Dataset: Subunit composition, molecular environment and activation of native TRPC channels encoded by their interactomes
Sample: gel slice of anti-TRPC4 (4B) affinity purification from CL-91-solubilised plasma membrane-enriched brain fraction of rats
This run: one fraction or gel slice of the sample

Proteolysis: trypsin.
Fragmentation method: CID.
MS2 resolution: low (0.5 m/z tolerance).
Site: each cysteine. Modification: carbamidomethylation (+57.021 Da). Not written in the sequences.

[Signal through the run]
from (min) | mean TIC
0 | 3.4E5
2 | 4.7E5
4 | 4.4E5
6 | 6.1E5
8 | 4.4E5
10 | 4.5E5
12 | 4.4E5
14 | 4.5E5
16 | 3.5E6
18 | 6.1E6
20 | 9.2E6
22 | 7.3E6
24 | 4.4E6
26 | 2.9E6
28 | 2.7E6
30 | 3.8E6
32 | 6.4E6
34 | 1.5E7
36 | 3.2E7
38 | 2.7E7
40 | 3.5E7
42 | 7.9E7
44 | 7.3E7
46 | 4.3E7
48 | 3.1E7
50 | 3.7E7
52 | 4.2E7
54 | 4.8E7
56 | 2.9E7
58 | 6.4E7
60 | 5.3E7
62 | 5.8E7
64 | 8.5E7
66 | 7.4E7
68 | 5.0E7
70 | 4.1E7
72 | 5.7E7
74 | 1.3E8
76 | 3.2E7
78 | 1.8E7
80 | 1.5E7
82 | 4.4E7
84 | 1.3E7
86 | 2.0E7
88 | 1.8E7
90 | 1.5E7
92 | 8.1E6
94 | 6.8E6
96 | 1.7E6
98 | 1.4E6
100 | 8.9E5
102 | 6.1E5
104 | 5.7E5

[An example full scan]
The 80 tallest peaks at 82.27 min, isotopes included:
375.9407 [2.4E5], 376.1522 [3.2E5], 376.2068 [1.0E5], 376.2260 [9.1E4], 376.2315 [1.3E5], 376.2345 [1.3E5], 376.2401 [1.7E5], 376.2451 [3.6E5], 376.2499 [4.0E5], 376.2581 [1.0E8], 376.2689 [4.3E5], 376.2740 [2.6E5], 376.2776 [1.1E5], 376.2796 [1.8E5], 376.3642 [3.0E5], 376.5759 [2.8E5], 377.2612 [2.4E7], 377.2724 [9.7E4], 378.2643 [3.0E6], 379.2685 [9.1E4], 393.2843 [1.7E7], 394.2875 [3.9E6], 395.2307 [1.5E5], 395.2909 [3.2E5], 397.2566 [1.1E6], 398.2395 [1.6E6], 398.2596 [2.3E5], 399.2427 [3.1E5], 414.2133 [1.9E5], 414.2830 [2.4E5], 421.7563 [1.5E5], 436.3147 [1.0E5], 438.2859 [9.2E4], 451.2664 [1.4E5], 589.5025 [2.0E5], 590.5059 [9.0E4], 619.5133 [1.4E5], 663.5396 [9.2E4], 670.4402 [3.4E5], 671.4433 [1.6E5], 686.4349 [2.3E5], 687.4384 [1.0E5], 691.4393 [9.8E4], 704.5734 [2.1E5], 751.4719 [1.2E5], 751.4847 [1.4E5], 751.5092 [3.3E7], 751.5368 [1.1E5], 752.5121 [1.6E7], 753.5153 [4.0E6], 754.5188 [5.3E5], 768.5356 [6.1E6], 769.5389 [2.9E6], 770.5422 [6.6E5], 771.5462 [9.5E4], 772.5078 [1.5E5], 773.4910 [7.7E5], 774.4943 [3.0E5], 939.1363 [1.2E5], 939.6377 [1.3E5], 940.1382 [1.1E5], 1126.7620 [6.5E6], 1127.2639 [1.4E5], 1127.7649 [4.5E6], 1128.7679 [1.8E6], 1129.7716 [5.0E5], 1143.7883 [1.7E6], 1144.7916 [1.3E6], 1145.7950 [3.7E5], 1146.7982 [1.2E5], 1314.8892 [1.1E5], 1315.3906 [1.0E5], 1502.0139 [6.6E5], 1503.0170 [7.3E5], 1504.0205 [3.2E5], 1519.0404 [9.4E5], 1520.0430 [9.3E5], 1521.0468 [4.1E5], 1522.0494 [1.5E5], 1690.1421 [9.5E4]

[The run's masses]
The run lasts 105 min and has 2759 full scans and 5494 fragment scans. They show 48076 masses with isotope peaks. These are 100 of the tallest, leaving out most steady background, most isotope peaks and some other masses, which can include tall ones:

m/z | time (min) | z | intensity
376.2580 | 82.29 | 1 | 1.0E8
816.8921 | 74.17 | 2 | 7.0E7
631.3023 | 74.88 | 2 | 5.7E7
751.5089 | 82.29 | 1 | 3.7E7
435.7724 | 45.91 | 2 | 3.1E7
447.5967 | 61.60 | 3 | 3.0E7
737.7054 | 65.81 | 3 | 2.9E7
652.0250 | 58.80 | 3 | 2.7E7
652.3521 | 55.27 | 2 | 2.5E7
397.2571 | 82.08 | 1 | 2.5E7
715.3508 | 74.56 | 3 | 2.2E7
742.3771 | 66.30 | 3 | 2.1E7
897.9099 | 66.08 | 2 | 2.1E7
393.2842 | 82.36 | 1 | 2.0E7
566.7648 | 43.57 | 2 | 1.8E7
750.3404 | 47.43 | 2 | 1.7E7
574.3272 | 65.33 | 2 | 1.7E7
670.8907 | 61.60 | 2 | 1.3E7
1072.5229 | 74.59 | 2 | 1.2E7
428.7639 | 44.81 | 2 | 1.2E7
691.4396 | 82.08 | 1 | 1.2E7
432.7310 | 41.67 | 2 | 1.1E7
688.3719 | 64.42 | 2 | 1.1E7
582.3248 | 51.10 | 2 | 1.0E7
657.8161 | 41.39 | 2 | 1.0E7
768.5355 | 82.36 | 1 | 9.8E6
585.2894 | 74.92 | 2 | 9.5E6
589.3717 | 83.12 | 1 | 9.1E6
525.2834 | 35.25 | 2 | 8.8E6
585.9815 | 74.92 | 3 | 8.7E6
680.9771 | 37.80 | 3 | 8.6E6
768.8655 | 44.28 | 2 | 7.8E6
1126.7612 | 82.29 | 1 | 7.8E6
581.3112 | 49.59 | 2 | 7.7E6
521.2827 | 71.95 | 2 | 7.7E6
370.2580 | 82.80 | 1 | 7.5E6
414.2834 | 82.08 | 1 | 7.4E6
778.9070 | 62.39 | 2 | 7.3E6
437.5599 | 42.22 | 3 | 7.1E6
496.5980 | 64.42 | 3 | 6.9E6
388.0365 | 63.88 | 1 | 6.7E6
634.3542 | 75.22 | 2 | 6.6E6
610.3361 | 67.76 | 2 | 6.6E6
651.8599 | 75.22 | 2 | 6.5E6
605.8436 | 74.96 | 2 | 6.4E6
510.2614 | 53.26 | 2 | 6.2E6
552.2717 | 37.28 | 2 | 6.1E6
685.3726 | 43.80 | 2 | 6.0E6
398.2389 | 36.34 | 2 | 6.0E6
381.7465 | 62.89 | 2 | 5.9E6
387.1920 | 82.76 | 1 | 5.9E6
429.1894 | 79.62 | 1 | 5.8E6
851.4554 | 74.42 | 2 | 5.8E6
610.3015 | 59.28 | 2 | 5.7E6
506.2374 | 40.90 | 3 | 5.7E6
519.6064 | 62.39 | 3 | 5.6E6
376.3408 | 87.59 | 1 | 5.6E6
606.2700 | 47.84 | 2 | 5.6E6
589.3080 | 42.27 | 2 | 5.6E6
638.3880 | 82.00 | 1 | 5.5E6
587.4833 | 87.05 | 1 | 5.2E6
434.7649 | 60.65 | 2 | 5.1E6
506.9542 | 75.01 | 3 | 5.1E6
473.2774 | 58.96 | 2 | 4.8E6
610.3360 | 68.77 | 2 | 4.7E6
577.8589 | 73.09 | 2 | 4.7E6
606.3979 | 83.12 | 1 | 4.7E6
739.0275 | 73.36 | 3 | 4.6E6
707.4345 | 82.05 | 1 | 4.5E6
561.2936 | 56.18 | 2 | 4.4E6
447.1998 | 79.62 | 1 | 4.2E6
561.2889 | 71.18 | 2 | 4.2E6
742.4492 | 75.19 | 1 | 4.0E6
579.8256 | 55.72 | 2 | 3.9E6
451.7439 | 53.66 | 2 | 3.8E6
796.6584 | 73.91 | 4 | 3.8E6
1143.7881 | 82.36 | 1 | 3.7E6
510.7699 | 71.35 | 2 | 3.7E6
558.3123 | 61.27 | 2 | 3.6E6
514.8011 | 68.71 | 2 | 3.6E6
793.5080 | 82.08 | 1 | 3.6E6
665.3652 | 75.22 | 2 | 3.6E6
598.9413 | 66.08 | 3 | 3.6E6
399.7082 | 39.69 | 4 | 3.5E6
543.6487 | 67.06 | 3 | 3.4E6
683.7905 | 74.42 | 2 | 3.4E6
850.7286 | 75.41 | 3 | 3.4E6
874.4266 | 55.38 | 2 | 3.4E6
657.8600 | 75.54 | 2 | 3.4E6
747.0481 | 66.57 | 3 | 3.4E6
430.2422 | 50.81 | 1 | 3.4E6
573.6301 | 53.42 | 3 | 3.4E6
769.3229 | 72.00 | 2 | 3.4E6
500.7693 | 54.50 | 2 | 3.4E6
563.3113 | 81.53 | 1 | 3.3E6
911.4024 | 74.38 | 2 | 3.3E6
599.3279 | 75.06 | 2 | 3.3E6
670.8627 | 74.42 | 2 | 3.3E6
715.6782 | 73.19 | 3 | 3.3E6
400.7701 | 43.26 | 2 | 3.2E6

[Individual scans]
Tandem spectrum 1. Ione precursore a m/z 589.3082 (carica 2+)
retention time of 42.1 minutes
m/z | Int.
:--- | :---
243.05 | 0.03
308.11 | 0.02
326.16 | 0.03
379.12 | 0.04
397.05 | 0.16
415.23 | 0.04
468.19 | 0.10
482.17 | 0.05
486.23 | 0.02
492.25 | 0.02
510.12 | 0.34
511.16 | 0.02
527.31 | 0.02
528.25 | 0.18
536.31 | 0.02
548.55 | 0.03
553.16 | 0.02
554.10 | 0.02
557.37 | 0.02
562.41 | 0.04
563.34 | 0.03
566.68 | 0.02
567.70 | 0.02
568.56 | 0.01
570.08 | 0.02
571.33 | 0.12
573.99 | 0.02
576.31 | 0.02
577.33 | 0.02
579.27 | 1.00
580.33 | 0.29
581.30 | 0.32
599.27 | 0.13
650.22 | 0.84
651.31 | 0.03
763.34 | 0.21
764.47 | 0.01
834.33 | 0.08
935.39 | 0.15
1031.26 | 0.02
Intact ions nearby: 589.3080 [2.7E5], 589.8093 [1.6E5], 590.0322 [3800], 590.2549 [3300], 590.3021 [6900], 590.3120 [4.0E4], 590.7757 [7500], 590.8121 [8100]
First choice: EITALAPSTM[Oxidation]K
Posterior probability: 0.99
Other candidates: none
Annotation:
579.27	y5
650.22	y6
763.34	y7
528.25	b5
397.05	b4-H2O
935.39	y9
599.27	b6
571.33	a6
468.19	y9++
834.33	y8
482.17	y4
415.23	b4
326.16	b3-H2O
651.31	y6 iso1
243.05	b2
764.47	y7 iso1

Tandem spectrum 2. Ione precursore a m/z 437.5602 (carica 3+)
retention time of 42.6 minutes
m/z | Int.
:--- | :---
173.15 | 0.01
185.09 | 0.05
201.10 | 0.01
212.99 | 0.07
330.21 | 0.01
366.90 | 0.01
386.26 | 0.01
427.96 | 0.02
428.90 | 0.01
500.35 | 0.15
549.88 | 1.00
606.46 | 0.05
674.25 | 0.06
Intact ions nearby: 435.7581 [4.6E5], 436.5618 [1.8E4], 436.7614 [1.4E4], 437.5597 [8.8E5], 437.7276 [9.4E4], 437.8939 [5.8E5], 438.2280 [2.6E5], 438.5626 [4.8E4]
First choice: VLVLDDTNHER
Posterior probability: 0.90
Other candidates: none
Annotation:
549.88	y9++
500.35	y8++
212.99	b2
185.09	a2
606.46	y10++

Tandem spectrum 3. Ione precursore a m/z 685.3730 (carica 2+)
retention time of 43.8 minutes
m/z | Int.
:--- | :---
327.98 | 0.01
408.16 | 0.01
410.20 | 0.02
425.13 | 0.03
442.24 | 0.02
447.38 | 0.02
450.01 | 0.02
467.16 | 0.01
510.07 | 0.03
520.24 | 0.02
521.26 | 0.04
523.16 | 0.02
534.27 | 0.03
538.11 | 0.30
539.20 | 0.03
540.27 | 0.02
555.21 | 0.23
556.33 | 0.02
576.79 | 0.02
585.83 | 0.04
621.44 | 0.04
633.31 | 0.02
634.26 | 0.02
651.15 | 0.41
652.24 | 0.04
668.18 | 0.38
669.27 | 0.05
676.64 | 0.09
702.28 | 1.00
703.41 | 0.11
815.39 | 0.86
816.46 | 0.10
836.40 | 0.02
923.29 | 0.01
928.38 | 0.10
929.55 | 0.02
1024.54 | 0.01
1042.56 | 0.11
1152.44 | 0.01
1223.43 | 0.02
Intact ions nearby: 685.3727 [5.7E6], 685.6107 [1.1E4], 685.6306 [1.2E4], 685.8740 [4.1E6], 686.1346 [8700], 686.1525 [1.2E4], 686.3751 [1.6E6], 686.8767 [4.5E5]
First choice: GAAQNIIPASTGAAK
Posterior probability: 0.99
Other candidates: none
Annotation:
702.28	y8
815.39	y9
651.15	b7-NH3
668.18	b7
538.11	b6-NH3
555.21	b6
1042.56	y11
703.41	y8 iso1
928.38	y10
816.46	y9 iso1
669.27	b7 iso1
585.83	y12++
621.44	y13++
652.24	b7-NH3 iso1
425.13	b5-NH3
534.27	y6
539.20	b6-NH3 iso1
442.24	b5
556.33	b6 iso1
929.55	y10 iso1
836.40	b9

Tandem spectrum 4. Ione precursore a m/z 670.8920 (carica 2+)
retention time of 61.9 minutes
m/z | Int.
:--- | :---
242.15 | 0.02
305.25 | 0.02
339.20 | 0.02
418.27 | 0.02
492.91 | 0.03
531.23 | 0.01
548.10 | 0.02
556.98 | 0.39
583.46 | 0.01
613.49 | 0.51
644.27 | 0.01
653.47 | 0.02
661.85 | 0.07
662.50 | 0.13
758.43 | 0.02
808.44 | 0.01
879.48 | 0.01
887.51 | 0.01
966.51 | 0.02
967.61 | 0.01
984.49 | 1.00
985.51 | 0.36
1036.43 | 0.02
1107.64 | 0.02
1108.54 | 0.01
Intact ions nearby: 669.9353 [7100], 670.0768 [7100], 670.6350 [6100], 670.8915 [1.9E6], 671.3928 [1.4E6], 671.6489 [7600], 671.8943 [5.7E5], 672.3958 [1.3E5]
First choice: DLKPENLLLASK
Posterior probability: 0.99
Other candidates: none
Annotation:
984.49	y9
613.49	y11++
556.98	y10++
985.51	y9 iso1
661.85	precursor-H2O++
492.91	y9++
758.43	y7
1036.43	b9
339.20	b3-H2O
966.51	y9-H2O
1107.64	b10
305.25	y3
418.27	y4
531.23	y5
1108.54	b10 iso1

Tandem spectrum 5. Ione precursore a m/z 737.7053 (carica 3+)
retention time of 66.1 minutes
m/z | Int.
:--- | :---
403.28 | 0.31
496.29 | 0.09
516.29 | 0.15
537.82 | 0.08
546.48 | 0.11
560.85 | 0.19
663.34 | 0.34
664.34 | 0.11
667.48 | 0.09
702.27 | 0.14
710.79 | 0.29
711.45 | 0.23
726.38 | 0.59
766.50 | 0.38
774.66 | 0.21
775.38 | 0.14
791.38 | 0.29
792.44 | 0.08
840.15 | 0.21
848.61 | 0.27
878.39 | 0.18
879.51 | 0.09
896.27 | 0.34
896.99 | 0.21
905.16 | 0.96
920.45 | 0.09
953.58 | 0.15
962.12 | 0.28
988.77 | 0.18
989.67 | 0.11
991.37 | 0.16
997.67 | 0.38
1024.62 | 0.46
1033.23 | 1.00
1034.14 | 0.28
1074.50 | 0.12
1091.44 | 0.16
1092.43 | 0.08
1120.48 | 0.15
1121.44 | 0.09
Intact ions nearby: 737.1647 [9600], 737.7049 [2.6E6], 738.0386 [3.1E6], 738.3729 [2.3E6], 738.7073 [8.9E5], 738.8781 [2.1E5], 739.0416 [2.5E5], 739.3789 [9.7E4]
First choice: LGEHNIDVLEGNEQFINAAK
Posterior probability: 0.99
Other candidates: none
Annotation:
1033.23	b19++
905.16	b16++
997.67	b18++
663.34	y6
403.28	y4
710.79	b13++
791.38	y7
962.12	b17++
848.61	b15++
774.66	y14++ or b14++
560.85	b10++
878.39	b8
991.37	b9
1091.44	y10
516.29	y5
1120.48	b10
1074.50	y10-NH3
546.48	y10++
879.51	b8 iso1
667.48	y12++
496.29	b9++
920.45	y8
1121.44	b10 iso1
1092.43	y10 iso1
792.44	y7 iso1

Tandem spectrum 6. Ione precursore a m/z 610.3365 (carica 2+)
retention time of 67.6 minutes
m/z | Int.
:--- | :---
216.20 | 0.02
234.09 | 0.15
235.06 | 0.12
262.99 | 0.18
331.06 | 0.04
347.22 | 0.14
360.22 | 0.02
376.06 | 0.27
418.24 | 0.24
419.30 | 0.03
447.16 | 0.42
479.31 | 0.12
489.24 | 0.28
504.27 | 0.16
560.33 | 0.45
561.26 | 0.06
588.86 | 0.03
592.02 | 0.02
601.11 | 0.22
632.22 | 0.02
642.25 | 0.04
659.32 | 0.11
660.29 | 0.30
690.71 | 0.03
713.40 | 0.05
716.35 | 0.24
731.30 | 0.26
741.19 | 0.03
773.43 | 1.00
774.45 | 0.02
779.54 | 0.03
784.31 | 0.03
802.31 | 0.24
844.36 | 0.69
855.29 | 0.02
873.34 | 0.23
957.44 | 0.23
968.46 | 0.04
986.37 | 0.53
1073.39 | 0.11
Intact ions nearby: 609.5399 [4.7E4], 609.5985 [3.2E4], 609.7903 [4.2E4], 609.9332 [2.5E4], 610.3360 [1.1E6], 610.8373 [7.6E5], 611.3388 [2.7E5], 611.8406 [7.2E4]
First choice: DFLAGGVAAAISK
Posterior probability: 0.99
Other candidates: none
Annotation:
773.43	y9
844.36	y10
986.37	b11
560.33	y6
447.16	b4
660.29	b7
489.24	y5
376.06	b3
731.30	b8
802.31	b9
418.24	y4
716.35	y8
873.34	b10
957.44	y11
601.11	precursor-H2O++
262.99	b2
504.27	b5
234.09	y2
347.22	y3
479.31	y11++
1073.39	b12
659.32	y7
713.40	b8-H2O
968.46	b11-H2O
784.31	b9-H2O
632.22	a7
855.29	b10-H2O
774.45	y9 iso1
216.20	y2-H2O

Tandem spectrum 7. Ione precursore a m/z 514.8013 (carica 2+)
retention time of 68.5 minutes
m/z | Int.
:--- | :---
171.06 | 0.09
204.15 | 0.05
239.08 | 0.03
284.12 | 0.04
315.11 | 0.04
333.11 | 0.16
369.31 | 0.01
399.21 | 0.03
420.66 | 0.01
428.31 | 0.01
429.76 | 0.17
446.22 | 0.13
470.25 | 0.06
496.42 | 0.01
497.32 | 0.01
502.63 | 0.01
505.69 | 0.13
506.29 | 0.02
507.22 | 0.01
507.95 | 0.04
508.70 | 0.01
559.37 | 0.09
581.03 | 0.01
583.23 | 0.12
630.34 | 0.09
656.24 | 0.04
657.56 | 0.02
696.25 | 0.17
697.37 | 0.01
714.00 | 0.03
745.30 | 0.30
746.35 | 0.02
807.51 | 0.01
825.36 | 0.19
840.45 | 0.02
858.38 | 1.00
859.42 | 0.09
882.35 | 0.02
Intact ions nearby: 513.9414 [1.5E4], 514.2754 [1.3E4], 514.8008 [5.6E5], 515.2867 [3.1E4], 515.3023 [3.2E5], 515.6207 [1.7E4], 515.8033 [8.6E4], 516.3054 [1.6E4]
First choice: AVLDALLEGK
Posterior probability: 0.99
Other candidates: none
Annotation:
858.38	y8
745.30	y7
825.36	b8
429.76	y8++
696.25	b7
333.11	y3
446.22	y4
505.69	precursor-H2O++
583.23	b6
859.42	y8 iso1
630.34	y6
559.37	y5
171.06	b2
470.25	b5
204.15	y2
315.11	y3-H2O
284.12	b3
399.21	b4
840.45	y8-H2O
746.35	y7 iso1
697.37	b7 iso1

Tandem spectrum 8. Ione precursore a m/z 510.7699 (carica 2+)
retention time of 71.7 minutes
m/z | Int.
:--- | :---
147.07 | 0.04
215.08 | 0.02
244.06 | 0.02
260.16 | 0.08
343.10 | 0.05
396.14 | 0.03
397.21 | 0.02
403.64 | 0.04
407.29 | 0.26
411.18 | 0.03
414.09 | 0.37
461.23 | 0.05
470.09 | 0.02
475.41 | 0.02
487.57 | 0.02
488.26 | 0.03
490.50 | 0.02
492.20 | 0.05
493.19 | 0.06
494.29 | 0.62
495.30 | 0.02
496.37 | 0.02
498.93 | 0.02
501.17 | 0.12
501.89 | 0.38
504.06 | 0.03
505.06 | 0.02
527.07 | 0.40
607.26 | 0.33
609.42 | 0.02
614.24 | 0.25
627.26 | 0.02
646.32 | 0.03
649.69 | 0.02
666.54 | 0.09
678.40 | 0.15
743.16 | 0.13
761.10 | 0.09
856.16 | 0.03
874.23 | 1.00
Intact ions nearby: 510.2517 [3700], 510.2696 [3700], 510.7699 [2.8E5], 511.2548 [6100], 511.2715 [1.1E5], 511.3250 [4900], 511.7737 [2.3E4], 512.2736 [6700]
First choice: [Acetyl]-GDQALSFLK
Posterior probability: 0.99
Other candidates: none
Annotation:
874.23	b8
494.29	y4
527.07	b5
501.89	precursor-H2O++
414.09	b4
607.26	y5
407.29	y3
614.24	b6
678.40	y6
743.16	b7-H2O
260.16	y2
343.10	b3
461.23	y8++
147.07	y1
403.64	y7++
396.14	b4-H2O
215.08	b2
495.30	y4 iso1

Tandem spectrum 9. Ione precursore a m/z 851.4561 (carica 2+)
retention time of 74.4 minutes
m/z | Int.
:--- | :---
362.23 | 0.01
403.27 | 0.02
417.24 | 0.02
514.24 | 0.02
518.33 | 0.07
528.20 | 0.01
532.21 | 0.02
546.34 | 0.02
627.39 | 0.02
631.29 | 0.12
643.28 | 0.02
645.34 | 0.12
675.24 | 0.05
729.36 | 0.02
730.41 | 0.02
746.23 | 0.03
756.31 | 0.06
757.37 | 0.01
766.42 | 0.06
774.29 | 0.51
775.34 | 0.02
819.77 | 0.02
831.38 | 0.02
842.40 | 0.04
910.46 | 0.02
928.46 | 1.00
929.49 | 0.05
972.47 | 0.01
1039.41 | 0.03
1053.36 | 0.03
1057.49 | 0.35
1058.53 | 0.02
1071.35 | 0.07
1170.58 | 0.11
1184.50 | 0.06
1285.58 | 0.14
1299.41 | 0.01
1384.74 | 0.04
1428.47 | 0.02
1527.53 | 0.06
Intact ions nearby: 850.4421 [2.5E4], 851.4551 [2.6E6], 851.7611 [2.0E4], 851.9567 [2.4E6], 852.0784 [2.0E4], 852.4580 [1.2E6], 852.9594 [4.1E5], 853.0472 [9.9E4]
First choice: AVFVDLEPTVIDEVR
Posterior probability: 0.99
Other candidates: none
Annotation:
928.46	y8
774.29	b7
1057.49	y9
1285.58	y11
645.34	b6
631.29	y5
1170.58	y10
518.33	y4
1184.50	b11
766.42	y13++
756.31	b7-H2O
929.49	y8 iso1
1384.74	y12
842.40	precursor-H2O++
1053.36	b10-H2O
1039.41	y9-H2O
910.46	y8-H2O
532.21	b5
643.28	y11++
1058.53	y9 iso1
730.41	y6
775.34	b7 iso1
514.24	b5-H2O
417.24	b4
403.27	y3
757.37	b7-H2O iso1
972.47	b9

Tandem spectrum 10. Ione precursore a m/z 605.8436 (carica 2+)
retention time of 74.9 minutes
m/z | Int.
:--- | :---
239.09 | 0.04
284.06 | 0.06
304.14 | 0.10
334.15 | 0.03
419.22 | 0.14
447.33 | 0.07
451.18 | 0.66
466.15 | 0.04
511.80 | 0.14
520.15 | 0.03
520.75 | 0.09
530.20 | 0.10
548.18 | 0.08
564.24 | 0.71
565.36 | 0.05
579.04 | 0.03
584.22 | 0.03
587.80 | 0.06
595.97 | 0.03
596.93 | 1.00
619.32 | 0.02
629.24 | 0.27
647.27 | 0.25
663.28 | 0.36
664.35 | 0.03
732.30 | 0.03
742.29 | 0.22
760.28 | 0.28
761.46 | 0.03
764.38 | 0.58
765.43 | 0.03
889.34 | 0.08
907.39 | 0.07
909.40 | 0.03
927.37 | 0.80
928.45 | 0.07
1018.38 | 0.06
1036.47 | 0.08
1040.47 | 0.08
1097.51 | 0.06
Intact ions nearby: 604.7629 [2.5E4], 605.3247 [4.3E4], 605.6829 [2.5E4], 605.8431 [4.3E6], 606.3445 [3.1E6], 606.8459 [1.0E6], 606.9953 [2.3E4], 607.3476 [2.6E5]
First choice: LGIYTVLFER
Posterior probability: 0.99
Other candidates: none
Annotation:
596.93	precursor-H2O++
927.37	y7
564.24	y4
451.18	y3
764.38	y6
663.28	y5
760.28	b7
629.24	b6-H2O
647.27	b6
742.29	b7-H2O
511.80	y8-H2O++
419.22	a4
530.20	b5-H2O
304.14	y2
520.75	y8++
548.18	b5
889.34	b8-H2O
1040.47	y8
1036.47	b9
928.45	y7 iso1
907.39	b8
284.06	b3
1018.38	b9-H2O
1097.51	y9
565.36	y4 iso1
765.43	y6 iso1
732.30	a7
761.46	b7 iso1
909.40	y7-H2O
664.35	y5 iso1
619.32	a6

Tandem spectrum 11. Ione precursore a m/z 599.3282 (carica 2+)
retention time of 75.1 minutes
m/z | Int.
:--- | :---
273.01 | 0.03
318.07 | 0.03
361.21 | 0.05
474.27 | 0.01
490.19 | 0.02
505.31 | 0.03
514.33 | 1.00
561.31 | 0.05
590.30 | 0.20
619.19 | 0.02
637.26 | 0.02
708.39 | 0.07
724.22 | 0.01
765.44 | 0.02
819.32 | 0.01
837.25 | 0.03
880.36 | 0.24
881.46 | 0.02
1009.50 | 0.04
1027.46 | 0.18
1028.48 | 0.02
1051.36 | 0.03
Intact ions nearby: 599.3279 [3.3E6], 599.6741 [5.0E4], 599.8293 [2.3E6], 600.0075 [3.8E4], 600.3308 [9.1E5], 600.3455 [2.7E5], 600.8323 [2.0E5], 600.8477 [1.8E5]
First choice: GIFN[Deamidated]GFSITLK
Posterior probability: 0.99
Other candidates: none
Annotation:
514.33	y9++
880.36	y8
590.30	precursor-H2O++
1027.46	y9
708.39	y6
561.31	y5
361.21	y3
1009.50	y9-H2O
837.25	b8
505.31	y9-H2O++
1051.36	b10
318.07	b3
490.19	b5
637.26	b6
881.46	y8 iso1
765.44	y7
619.19	b6-H2O
1028.48	y9 iso1
819.32	b8-H2O
724.22	b7
474.27	y4

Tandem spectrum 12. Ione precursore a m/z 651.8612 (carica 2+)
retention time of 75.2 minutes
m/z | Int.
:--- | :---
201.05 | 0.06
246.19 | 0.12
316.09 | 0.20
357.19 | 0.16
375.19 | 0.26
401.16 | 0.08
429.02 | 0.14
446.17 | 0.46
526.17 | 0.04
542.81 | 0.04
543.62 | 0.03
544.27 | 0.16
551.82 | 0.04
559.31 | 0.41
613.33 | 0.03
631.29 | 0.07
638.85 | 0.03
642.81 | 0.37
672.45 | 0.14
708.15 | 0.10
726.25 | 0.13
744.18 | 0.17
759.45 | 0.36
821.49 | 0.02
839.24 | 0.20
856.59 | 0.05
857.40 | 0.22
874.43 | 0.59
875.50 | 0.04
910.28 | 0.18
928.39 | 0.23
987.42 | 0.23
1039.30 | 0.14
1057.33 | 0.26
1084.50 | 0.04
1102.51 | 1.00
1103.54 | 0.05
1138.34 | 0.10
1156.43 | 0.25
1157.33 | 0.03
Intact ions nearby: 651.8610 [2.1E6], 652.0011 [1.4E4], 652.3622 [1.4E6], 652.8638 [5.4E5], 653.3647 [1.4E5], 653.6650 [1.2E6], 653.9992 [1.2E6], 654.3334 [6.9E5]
First choice: SLDLDSIIAEVK
Posterior probability: 0.99
Other candidates: none
Annotation:
1102.51	y10
874.43	y8
446.17	y4
559.31	y5
642.81	precursor-H2O++
759.45	y7
375.19	y3
1156.43	b11
928.39	b9
987.42	y9
857.40	b8
316.09	b3
744.18	b7
544.27	b5
357.19	y3-H2O
672.45	y6
726.25	b7-H2O
246.19	y2
401.16	a4
631.29	b6
201.05	b2
1103.54	y10 iso1
1084.50	y10-H2O
875.50	y8 iso1
526.17	b5-H2O
551.82	y10++
542.81	y10-H2O++
1157.33	b11 iso1
613.33	b6-H2O

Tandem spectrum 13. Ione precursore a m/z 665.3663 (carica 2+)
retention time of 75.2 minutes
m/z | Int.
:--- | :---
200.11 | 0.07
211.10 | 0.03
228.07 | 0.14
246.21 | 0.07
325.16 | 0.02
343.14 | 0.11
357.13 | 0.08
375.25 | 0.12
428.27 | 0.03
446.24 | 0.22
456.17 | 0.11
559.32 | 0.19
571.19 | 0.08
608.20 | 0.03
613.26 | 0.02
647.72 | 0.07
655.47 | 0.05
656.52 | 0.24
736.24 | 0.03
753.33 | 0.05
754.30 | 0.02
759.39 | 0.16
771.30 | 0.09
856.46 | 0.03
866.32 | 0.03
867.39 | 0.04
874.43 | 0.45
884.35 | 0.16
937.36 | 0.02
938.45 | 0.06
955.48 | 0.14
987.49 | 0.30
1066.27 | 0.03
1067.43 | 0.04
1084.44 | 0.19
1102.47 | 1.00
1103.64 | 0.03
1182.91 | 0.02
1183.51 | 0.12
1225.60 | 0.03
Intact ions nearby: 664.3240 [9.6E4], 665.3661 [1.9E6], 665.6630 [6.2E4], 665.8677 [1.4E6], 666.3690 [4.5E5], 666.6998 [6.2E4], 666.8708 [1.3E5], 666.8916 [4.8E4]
First choice: NLDLDSIIAEVK
Posterior probability: 0.99
Other candidates: none
Annotation:
1102.47	y10
874.43	y8
987.49	y9
656.52	precursor-H2O++
446.24	y4
559.32	y5
1084.44	b10
759.39	y7
884.35	b8
228.07	b2
955.48	b9
1183.51	b11
375.25	y3
343.14	b3
456.17	b4
771.30	b7
571.19	b5
357.13	y3-H2O
246.21	y2
200.11	a2
938.45	b9-NH3
655.47	y6-NH3
753.33	b7-H2O
867.39	b8-NH3
1067.43	b10-NH3
1103.64	y10 iso1
608.20	y11++
211.10	b2-NH3
866.32	b8-H2O
325.16	b3-H2O
937.36	b9-H2O

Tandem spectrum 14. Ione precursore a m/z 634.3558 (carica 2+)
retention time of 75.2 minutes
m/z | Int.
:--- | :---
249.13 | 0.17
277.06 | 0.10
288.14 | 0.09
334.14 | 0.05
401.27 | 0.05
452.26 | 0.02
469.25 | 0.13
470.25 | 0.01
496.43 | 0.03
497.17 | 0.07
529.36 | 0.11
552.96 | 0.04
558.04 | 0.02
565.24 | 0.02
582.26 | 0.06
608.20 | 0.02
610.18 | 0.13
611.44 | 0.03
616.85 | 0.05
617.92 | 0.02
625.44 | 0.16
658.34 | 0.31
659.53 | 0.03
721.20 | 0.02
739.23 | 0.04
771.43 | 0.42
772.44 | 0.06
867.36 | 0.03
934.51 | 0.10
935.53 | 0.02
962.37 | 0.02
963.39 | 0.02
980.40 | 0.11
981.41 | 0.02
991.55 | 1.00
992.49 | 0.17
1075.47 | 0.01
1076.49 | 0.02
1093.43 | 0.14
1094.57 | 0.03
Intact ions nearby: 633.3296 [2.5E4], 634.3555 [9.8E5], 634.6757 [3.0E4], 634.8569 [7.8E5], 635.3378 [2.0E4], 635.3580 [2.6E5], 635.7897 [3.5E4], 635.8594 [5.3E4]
First choice: YLGYLEQLLR
Posterior probability: 0.99
Other candidates: none
Annotation:
991.55	y8
771.43	y6
658.34	y5
249.13	a2
992.49	y8 iso1
625.44	precursor-H2O++
1093.43	b9
469.25	a4
610.18	b5
980.40	b8
529.36	y4
277.06	b2
934.51	y7
288.14	y2
497.17	b4
582.26	a5
772.44	y6 iso1
401.27	y3
334.14	b3
739.23	b6
552.96	y9++
496.43	y8++
659.53	y5 iso1
1094.57	b9 iso1
867.36	b7
963.39	b8-NH3
981.41	b8 iso1
935.53	y7 iso1
1076.49	b9-NH3

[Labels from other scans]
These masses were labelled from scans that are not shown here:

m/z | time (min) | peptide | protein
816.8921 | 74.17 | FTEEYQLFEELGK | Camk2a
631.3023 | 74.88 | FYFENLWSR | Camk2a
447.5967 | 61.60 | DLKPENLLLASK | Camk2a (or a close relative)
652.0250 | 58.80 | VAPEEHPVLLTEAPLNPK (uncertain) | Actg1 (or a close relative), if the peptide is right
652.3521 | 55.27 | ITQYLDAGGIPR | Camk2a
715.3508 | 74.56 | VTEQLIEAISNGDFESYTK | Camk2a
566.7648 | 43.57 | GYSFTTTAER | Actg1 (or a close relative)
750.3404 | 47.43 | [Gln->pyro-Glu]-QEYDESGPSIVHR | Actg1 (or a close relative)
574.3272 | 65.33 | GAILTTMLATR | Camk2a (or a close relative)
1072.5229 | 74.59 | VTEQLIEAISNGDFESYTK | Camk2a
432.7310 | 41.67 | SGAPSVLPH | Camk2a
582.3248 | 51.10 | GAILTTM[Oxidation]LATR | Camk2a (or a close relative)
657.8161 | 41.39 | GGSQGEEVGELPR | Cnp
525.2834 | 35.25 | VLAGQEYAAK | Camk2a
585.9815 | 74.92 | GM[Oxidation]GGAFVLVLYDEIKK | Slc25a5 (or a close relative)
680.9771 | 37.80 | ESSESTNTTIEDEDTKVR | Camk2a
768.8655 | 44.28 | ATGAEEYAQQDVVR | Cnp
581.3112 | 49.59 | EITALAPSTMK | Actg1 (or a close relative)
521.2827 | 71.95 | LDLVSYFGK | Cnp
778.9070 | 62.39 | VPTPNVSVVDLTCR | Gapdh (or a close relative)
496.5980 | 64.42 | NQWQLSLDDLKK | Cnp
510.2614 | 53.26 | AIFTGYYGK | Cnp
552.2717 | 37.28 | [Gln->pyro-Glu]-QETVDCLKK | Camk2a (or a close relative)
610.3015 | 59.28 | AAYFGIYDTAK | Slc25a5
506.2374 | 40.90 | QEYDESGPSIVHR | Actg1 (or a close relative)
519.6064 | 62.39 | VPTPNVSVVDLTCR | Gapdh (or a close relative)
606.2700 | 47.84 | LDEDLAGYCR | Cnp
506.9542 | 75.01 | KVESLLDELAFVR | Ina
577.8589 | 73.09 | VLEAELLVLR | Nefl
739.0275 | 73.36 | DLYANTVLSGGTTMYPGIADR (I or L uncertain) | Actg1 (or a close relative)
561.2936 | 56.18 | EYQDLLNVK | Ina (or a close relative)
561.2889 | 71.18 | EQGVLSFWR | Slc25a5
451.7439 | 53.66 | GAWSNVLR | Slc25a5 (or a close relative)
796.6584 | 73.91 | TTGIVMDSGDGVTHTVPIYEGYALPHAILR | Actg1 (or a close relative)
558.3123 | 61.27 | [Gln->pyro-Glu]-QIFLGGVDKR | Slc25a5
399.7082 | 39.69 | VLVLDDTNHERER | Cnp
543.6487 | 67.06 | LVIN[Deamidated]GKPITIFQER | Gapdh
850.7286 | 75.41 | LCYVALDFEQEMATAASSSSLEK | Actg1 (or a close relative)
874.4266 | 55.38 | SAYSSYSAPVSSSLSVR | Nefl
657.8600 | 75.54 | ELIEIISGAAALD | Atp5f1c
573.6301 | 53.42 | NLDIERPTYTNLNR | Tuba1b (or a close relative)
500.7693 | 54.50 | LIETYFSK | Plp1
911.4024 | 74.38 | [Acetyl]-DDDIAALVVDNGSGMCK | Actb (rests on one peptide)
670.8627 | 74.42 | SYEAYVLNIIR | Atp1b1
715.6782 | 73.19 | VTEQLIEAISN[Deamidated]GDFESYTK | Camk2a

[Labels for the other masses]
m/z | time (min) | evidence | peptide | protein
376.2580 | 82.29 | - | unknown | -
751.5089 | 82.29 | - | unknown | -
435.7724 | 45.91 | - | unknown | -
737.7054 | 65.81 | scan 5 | LGEHNIDVLEGNEQFINAAK | Trypsin (P00761) of Sus scrofa, a contaminant
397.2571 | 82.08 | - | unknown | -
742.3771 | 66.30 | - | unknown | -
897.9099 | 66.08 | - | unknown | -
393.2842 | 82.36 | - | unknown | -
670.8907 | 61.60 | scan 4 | DLKPENLLLASK | Camk2a (or a close relative)
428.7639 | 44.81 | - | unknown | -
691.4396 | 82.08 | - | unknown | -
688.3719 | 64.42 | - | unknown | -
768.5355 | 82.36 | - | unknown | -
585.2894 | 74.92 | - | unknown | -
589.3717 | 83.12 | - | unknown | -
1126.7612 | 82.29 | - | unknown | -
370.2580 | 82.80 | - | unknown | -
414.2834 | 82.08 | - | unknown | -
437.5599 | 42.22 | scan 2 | VLVLDDTNHER | Cnp
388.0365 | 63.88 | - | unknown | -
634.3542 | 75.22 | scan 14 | YLGYLEQLLR | CSN1S1 of Bos taurus, a contaminant
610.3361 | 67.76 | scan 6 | DFLAGGVAAAISK | Slc25a5
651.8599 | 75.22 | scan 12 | SLDLDSIIAEVK | KRT1 of Homo sapiens (or a close relative), a contaminant
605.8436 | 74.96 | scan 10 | LGIYTVLFER | Slc25a11
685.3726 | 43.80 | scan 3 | GAAQNIIPASTGAAK | Gapdh
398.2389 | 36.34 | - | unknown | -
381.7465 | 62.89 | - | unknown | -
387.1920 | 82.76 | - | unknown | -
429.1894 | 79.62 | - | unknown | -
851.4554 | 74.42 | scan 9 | AVFVDLEPTVIDEVR | Tuba1b (or a close relative)
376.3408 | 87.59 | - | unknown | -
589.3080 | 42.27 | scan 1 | EITALAPSTM[Oxidation]K | Actg1 (or a close relative)
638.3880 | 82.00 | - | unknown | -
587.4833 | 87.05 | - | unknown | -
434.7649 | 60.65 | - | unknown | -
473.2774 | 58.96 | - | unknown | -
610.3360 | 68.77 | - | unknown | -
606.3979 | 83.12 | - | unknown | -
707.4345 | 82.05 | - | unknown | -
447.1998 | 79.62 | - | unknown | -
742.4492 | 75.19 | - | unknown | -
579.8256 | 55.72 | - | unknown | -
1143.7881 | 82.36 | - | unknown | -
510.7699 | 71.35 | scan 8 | [Acetyl]-GDQALSFLK | Slc25a4
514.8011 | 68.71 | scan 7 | AVLDALLEGK | Map1b (or a close relative)
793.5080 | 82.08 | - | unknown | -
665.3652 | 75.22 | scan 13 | NLDLDSIIAEVK | KRT2 of Homo sapiens (or a close relative), a contaminant
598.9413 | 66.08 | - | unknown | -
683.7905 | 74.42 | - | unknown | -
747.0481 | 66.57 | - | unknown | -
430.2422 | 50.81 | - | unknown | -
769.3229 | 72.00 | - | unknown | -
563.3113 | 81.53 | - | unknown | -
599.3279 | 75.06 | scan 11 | GIFN[Deamidated]GFSITLK | Slc25a3
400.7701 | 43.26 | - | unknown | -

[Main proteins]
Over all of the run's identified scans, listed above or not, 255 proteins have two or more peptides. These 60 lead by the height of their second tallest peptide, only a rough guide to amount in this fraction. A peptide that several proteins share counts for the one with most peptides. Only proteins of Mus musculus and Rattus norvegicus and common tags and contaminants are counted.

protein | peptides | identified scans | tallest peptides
Calcium/calmodulin-dependent protein kinase type II subunit alpha (Camk2a, P11275) | 39 | 207 | 7.0E7 5.7E7 3.0E7
Trypsin (P00761, Sus scrofa), a common contaminant | 13 | 130 | 7.6E7 2.9E7 1.5E7
Actin, cytoplasmic 2 (Actg1, P63259) | 33 | 155 | 2.7E7 1.8E7 1.7E7
2',3'-cyclic-nucleotide 3'-phosphodiesterase (Cnp, P13233) | 30 | 79 | 2.8E7 1.0E7 7.8E6
ADP/ATP translocase 2 (Slc25a5, Q09073) | 22 | 51 | 2.0E7 8.7E6 6.6E6
Alpha-S1-casein (CSN1S1, P02662, Bos taurus), a common contaminant | 6 | 7 | 6.6E6 6.1E6 8.8E5
Glyceraldehyde-3-phosphate dehydrogenase (Gapdh, P04797) | 21 | 68 | 7.3E6 6.0E6 5.8E6
Myelin basic protein (Mbp, P02688) | 9 | 28 | 1.0E7 4.9E6 2.3E6
Alpha-internexin (Ina, P23565) | 28 | 152 | 5.1E6 4.4E6 2.3E6
Neurofilament light polypeptide (Nefl, P19527) | 25 | 124 | 4.7E6 3.4E6 3.1E6
Tubulin alpha-1B chain (Tuba1b, Q6P9V9) (or a close relative) | 19 | 123 | 5.8E6 3.4E6 2.6E6
Tubulin beta-5 chain (Tubb5, P69897) | 22 | 162 | 3.2E6 3.1E6 2.2E6
ADP/ATP translocase 1 (Slc25a4, Q05962) | 9 | 15 | 3.7E6 3.1E6 2.3E6
Solute carrier family 25 member 3 (Slc25a3, P16036) | 14 | 25 | 3.3E6 2.9E6 2.8E6
Mitochondrial 2-oxoglutarate/malate carrier protein (Slc25a11, P97700) | 11 | 17 | 6.4E6 2.9E6 2.2E6
Acetyl-CoA acetyltransferase, mitochondrial (Acat1, P17764) | 18 | 38 | 2.7E6 2.6E6 2.5E6
Myelin proteolipid protein (Plp1, P60203) | 7 | 12 | 3.4E6 2.3E6 2.2E6
ATP synthase F(1) complex subunit gamma, mitochondrial (Atp5f1c, P35435) | 9 | 14 | 3.4E6 1.9E6 1.5E6
Neurofilament medium polypeptide (Nefm, P12839) | 23 | 45 | 2.3E6 1.8E6 1.2E6
Keratin, type II cytoskeletal 1 (KRT1, P04264, Homo sapiens), a common contaminant | 26 | 43 | 6.5E6 1.8E6 1.3E6
Keratin, type I cytoskeletal 10 (KRT10, P13645, Homo sapiens), a common contaminant | 25 | 38 | 2.7E6 1.7E6 1.4E6
Elongation factor Tu, mitochondrial (Tufm, P85834) | 18 | 33 | 2.0E6 1.7E6 1.5E6
Keratin, type II cytoskeletal 2 epidermal (KRT2, P35908, Homo sapiens), a common contaminant | 18 | 19 | 3.6E6 1.7E6 5.1E5
Very-long-chain enoyl-CoA reductase (Tecr, Q64232) | 11 | 19 | 1.8E6 1.7E6 1.3E6
MOB-like protein phocein (Mob4, Q9QYW3) | 8 | 17 | 1.9E6 1.7E6 1.3E6
Glial fibrillary acidic protein (Gfap, P47819) | 21 | 26 | 1.9E6 1.6E6 1.2E6
Microtubule-associated protein 1B (Map1b, P15205) | 6 | 13 | 3.6E6 1.6E6 1.4E6
Dynein light chain 2, cytoplasmic (Dynll2, Q78P75) | 6 | 11 | 1.9E6 1.6E6 8.9E5
Large ribosomal subunit protein uL10 (Rplp0, P19945) | 7 | 8 | 2.8E6 1.6E6 6.0E5
Tubulin alpha-1A chain (Tuba1a, P68370) (or a close relative) | 2 | 4 | 2.3E6 1.6E6
Elongation factor 1-alpha 1 (Eef1a1, P62630) | 13 | 22 | 1.9E6 1.5E6 1.4E6
Succinate--CoA ligase [ADP-forming] subunit beta, mitochondrial (Sucla2, F1LM47) | 15 | 27 | 1.5E6 1.4E6 1.2E6
Non-selective voltage-gated ion channel VDAC1 (Vdac1, Q9Z2L0) | 13 | 18 | 1.4E6 1.4E6 1.1E6
Ig kappa chain C region, A allele (P01836) | 6 | 11 | 1.4E6 1.4E6 6.5E5
Keratin, type I cytoskeletal 14 (KRT14, P02533, Homo sapiens), a common contaminant | 20 | 28 | 1.8E6 1.3E6 7.8E5
Alpha-1,3/1,6-mannosyltransferase ALG2 (Alg2, A6KJG8) | 15 | 24 | 2.1E6 1.3E6 1.2E6
Sideroflexin-3 (Sfxn3, Q9JHY2) | 11 | 15 | 2.0E6 1.2E6 8.2E5
Cytochrome c oxidase subunit NDUFA4 (Ndufa4, Q62425, Mus musculus) | 3 | 3 | 2.0E6 1.2E6 1.6E5
STEAP2 metalloreductase (Steap2, D4A6H3) | 19 | 26 | 1.3E6 1.1E6 9.4E5
14-3-3 protein epsilon (Ywhae, P62260) | 7 | 8 | 1.2E6 1.1E6 2.5E5
Isocitrate dehydrogenase [NAD] subunit gamma 1, mitochondrial (Idh3g, P41565) | 8 | 10 | 9.9E5 9.3E5 6.0E5
Non-selective voltage-gated ion channel VDAC3 (Vdac3, Q9R1Z0) | 10 | 11 | 1.7E6 9.1E5 6.5E5
Non-selective voltage-gated ion channel VDAC2 (Vdac2, P81155) | 8 | 8 | 1.1E6 9.1E5 5.8E5
F-actin-capping protein subunit alpha-2 (Capza2, Q3T1K5) | 11 | 14 | 1.7E6 8.3E5 6.0E5
Ras-related protein Rab-3A (Rab3a, P63012) | 6 | 9 | 1.5E6 8.3E5 5.3E5
Methylosome protein WDR77 (Wdr77, Q4QR85) | 7 | 9 | 1.3E6 8.2E5 7.5E5
Peripherin (Prph, P21807) | 14 | 16 | 8.5E5 7.8E5 6.5E5
Guanine nucleotide-binding protein G(o) subunit alpha (Gnao1, P59215) | 11 | 14 | 7.9E5 7.7E5 7.4E5
Keratin, type I cytoskeletal 18 (Krt18, Q5BJY9) | 18 | 22 | 8.2E5 7.4E5 5.5E5
Sodium/potassium-transporting ATPase subunit beta-1 (Atp1b1, P07340) | 7 | 8 | 3.3E6 7.3E5 6.2E5
Tubulin beta-2B chain (Tubb2b, Q3KRE8) (or a close relative) | 5 | 20 | 1.4E6 7.1E5 1.4E5
3-ketoacyl-CoA thiolase, mitochondrial (Acaa2, P13437) | 8 | 8 | 7.8E5 7.1E5 5.0E5
F-actin-capping protein subunit beta (Capzb, Q5XI32) | 10 | 12 | 1.0E6 6.9E5 6.6E5
Gap junction alpha-1 protein (Gja1, P08050) | 6 | 9 | 9.5E5 6.6E5 5.8E5
Transcriptional activator protein Pur-alpha (Pura, P42669, Mus musculus) | 5 | 5 | 1.3E6 6.6E5 4.0E5
Protein arginine N-methyltransferase 8 (Prmt8, Q6PAK3, Mus musculus) | 15 | 21 | 6.6E5 6.5E5 4.1E5
Neurofilament heavy polypeptide (Nefh, P16884) | 15 | 19 | 1.4E6 6.5E5 5.5E5
Glutamine synthetase (Glul, P09606) | 11 | 15 | 7.4E5 6.4E5 4.5E5
Serpin H1 (Serpinh1, P29457) | 12 | 12 | 7.2E5 6.2E5 4.6E5
Myeloid leukemia factor 2 (Mlf2, Q99KX1, Mus musculus) | 6 | 11 | 1.2E6 6.1E5 5.2E5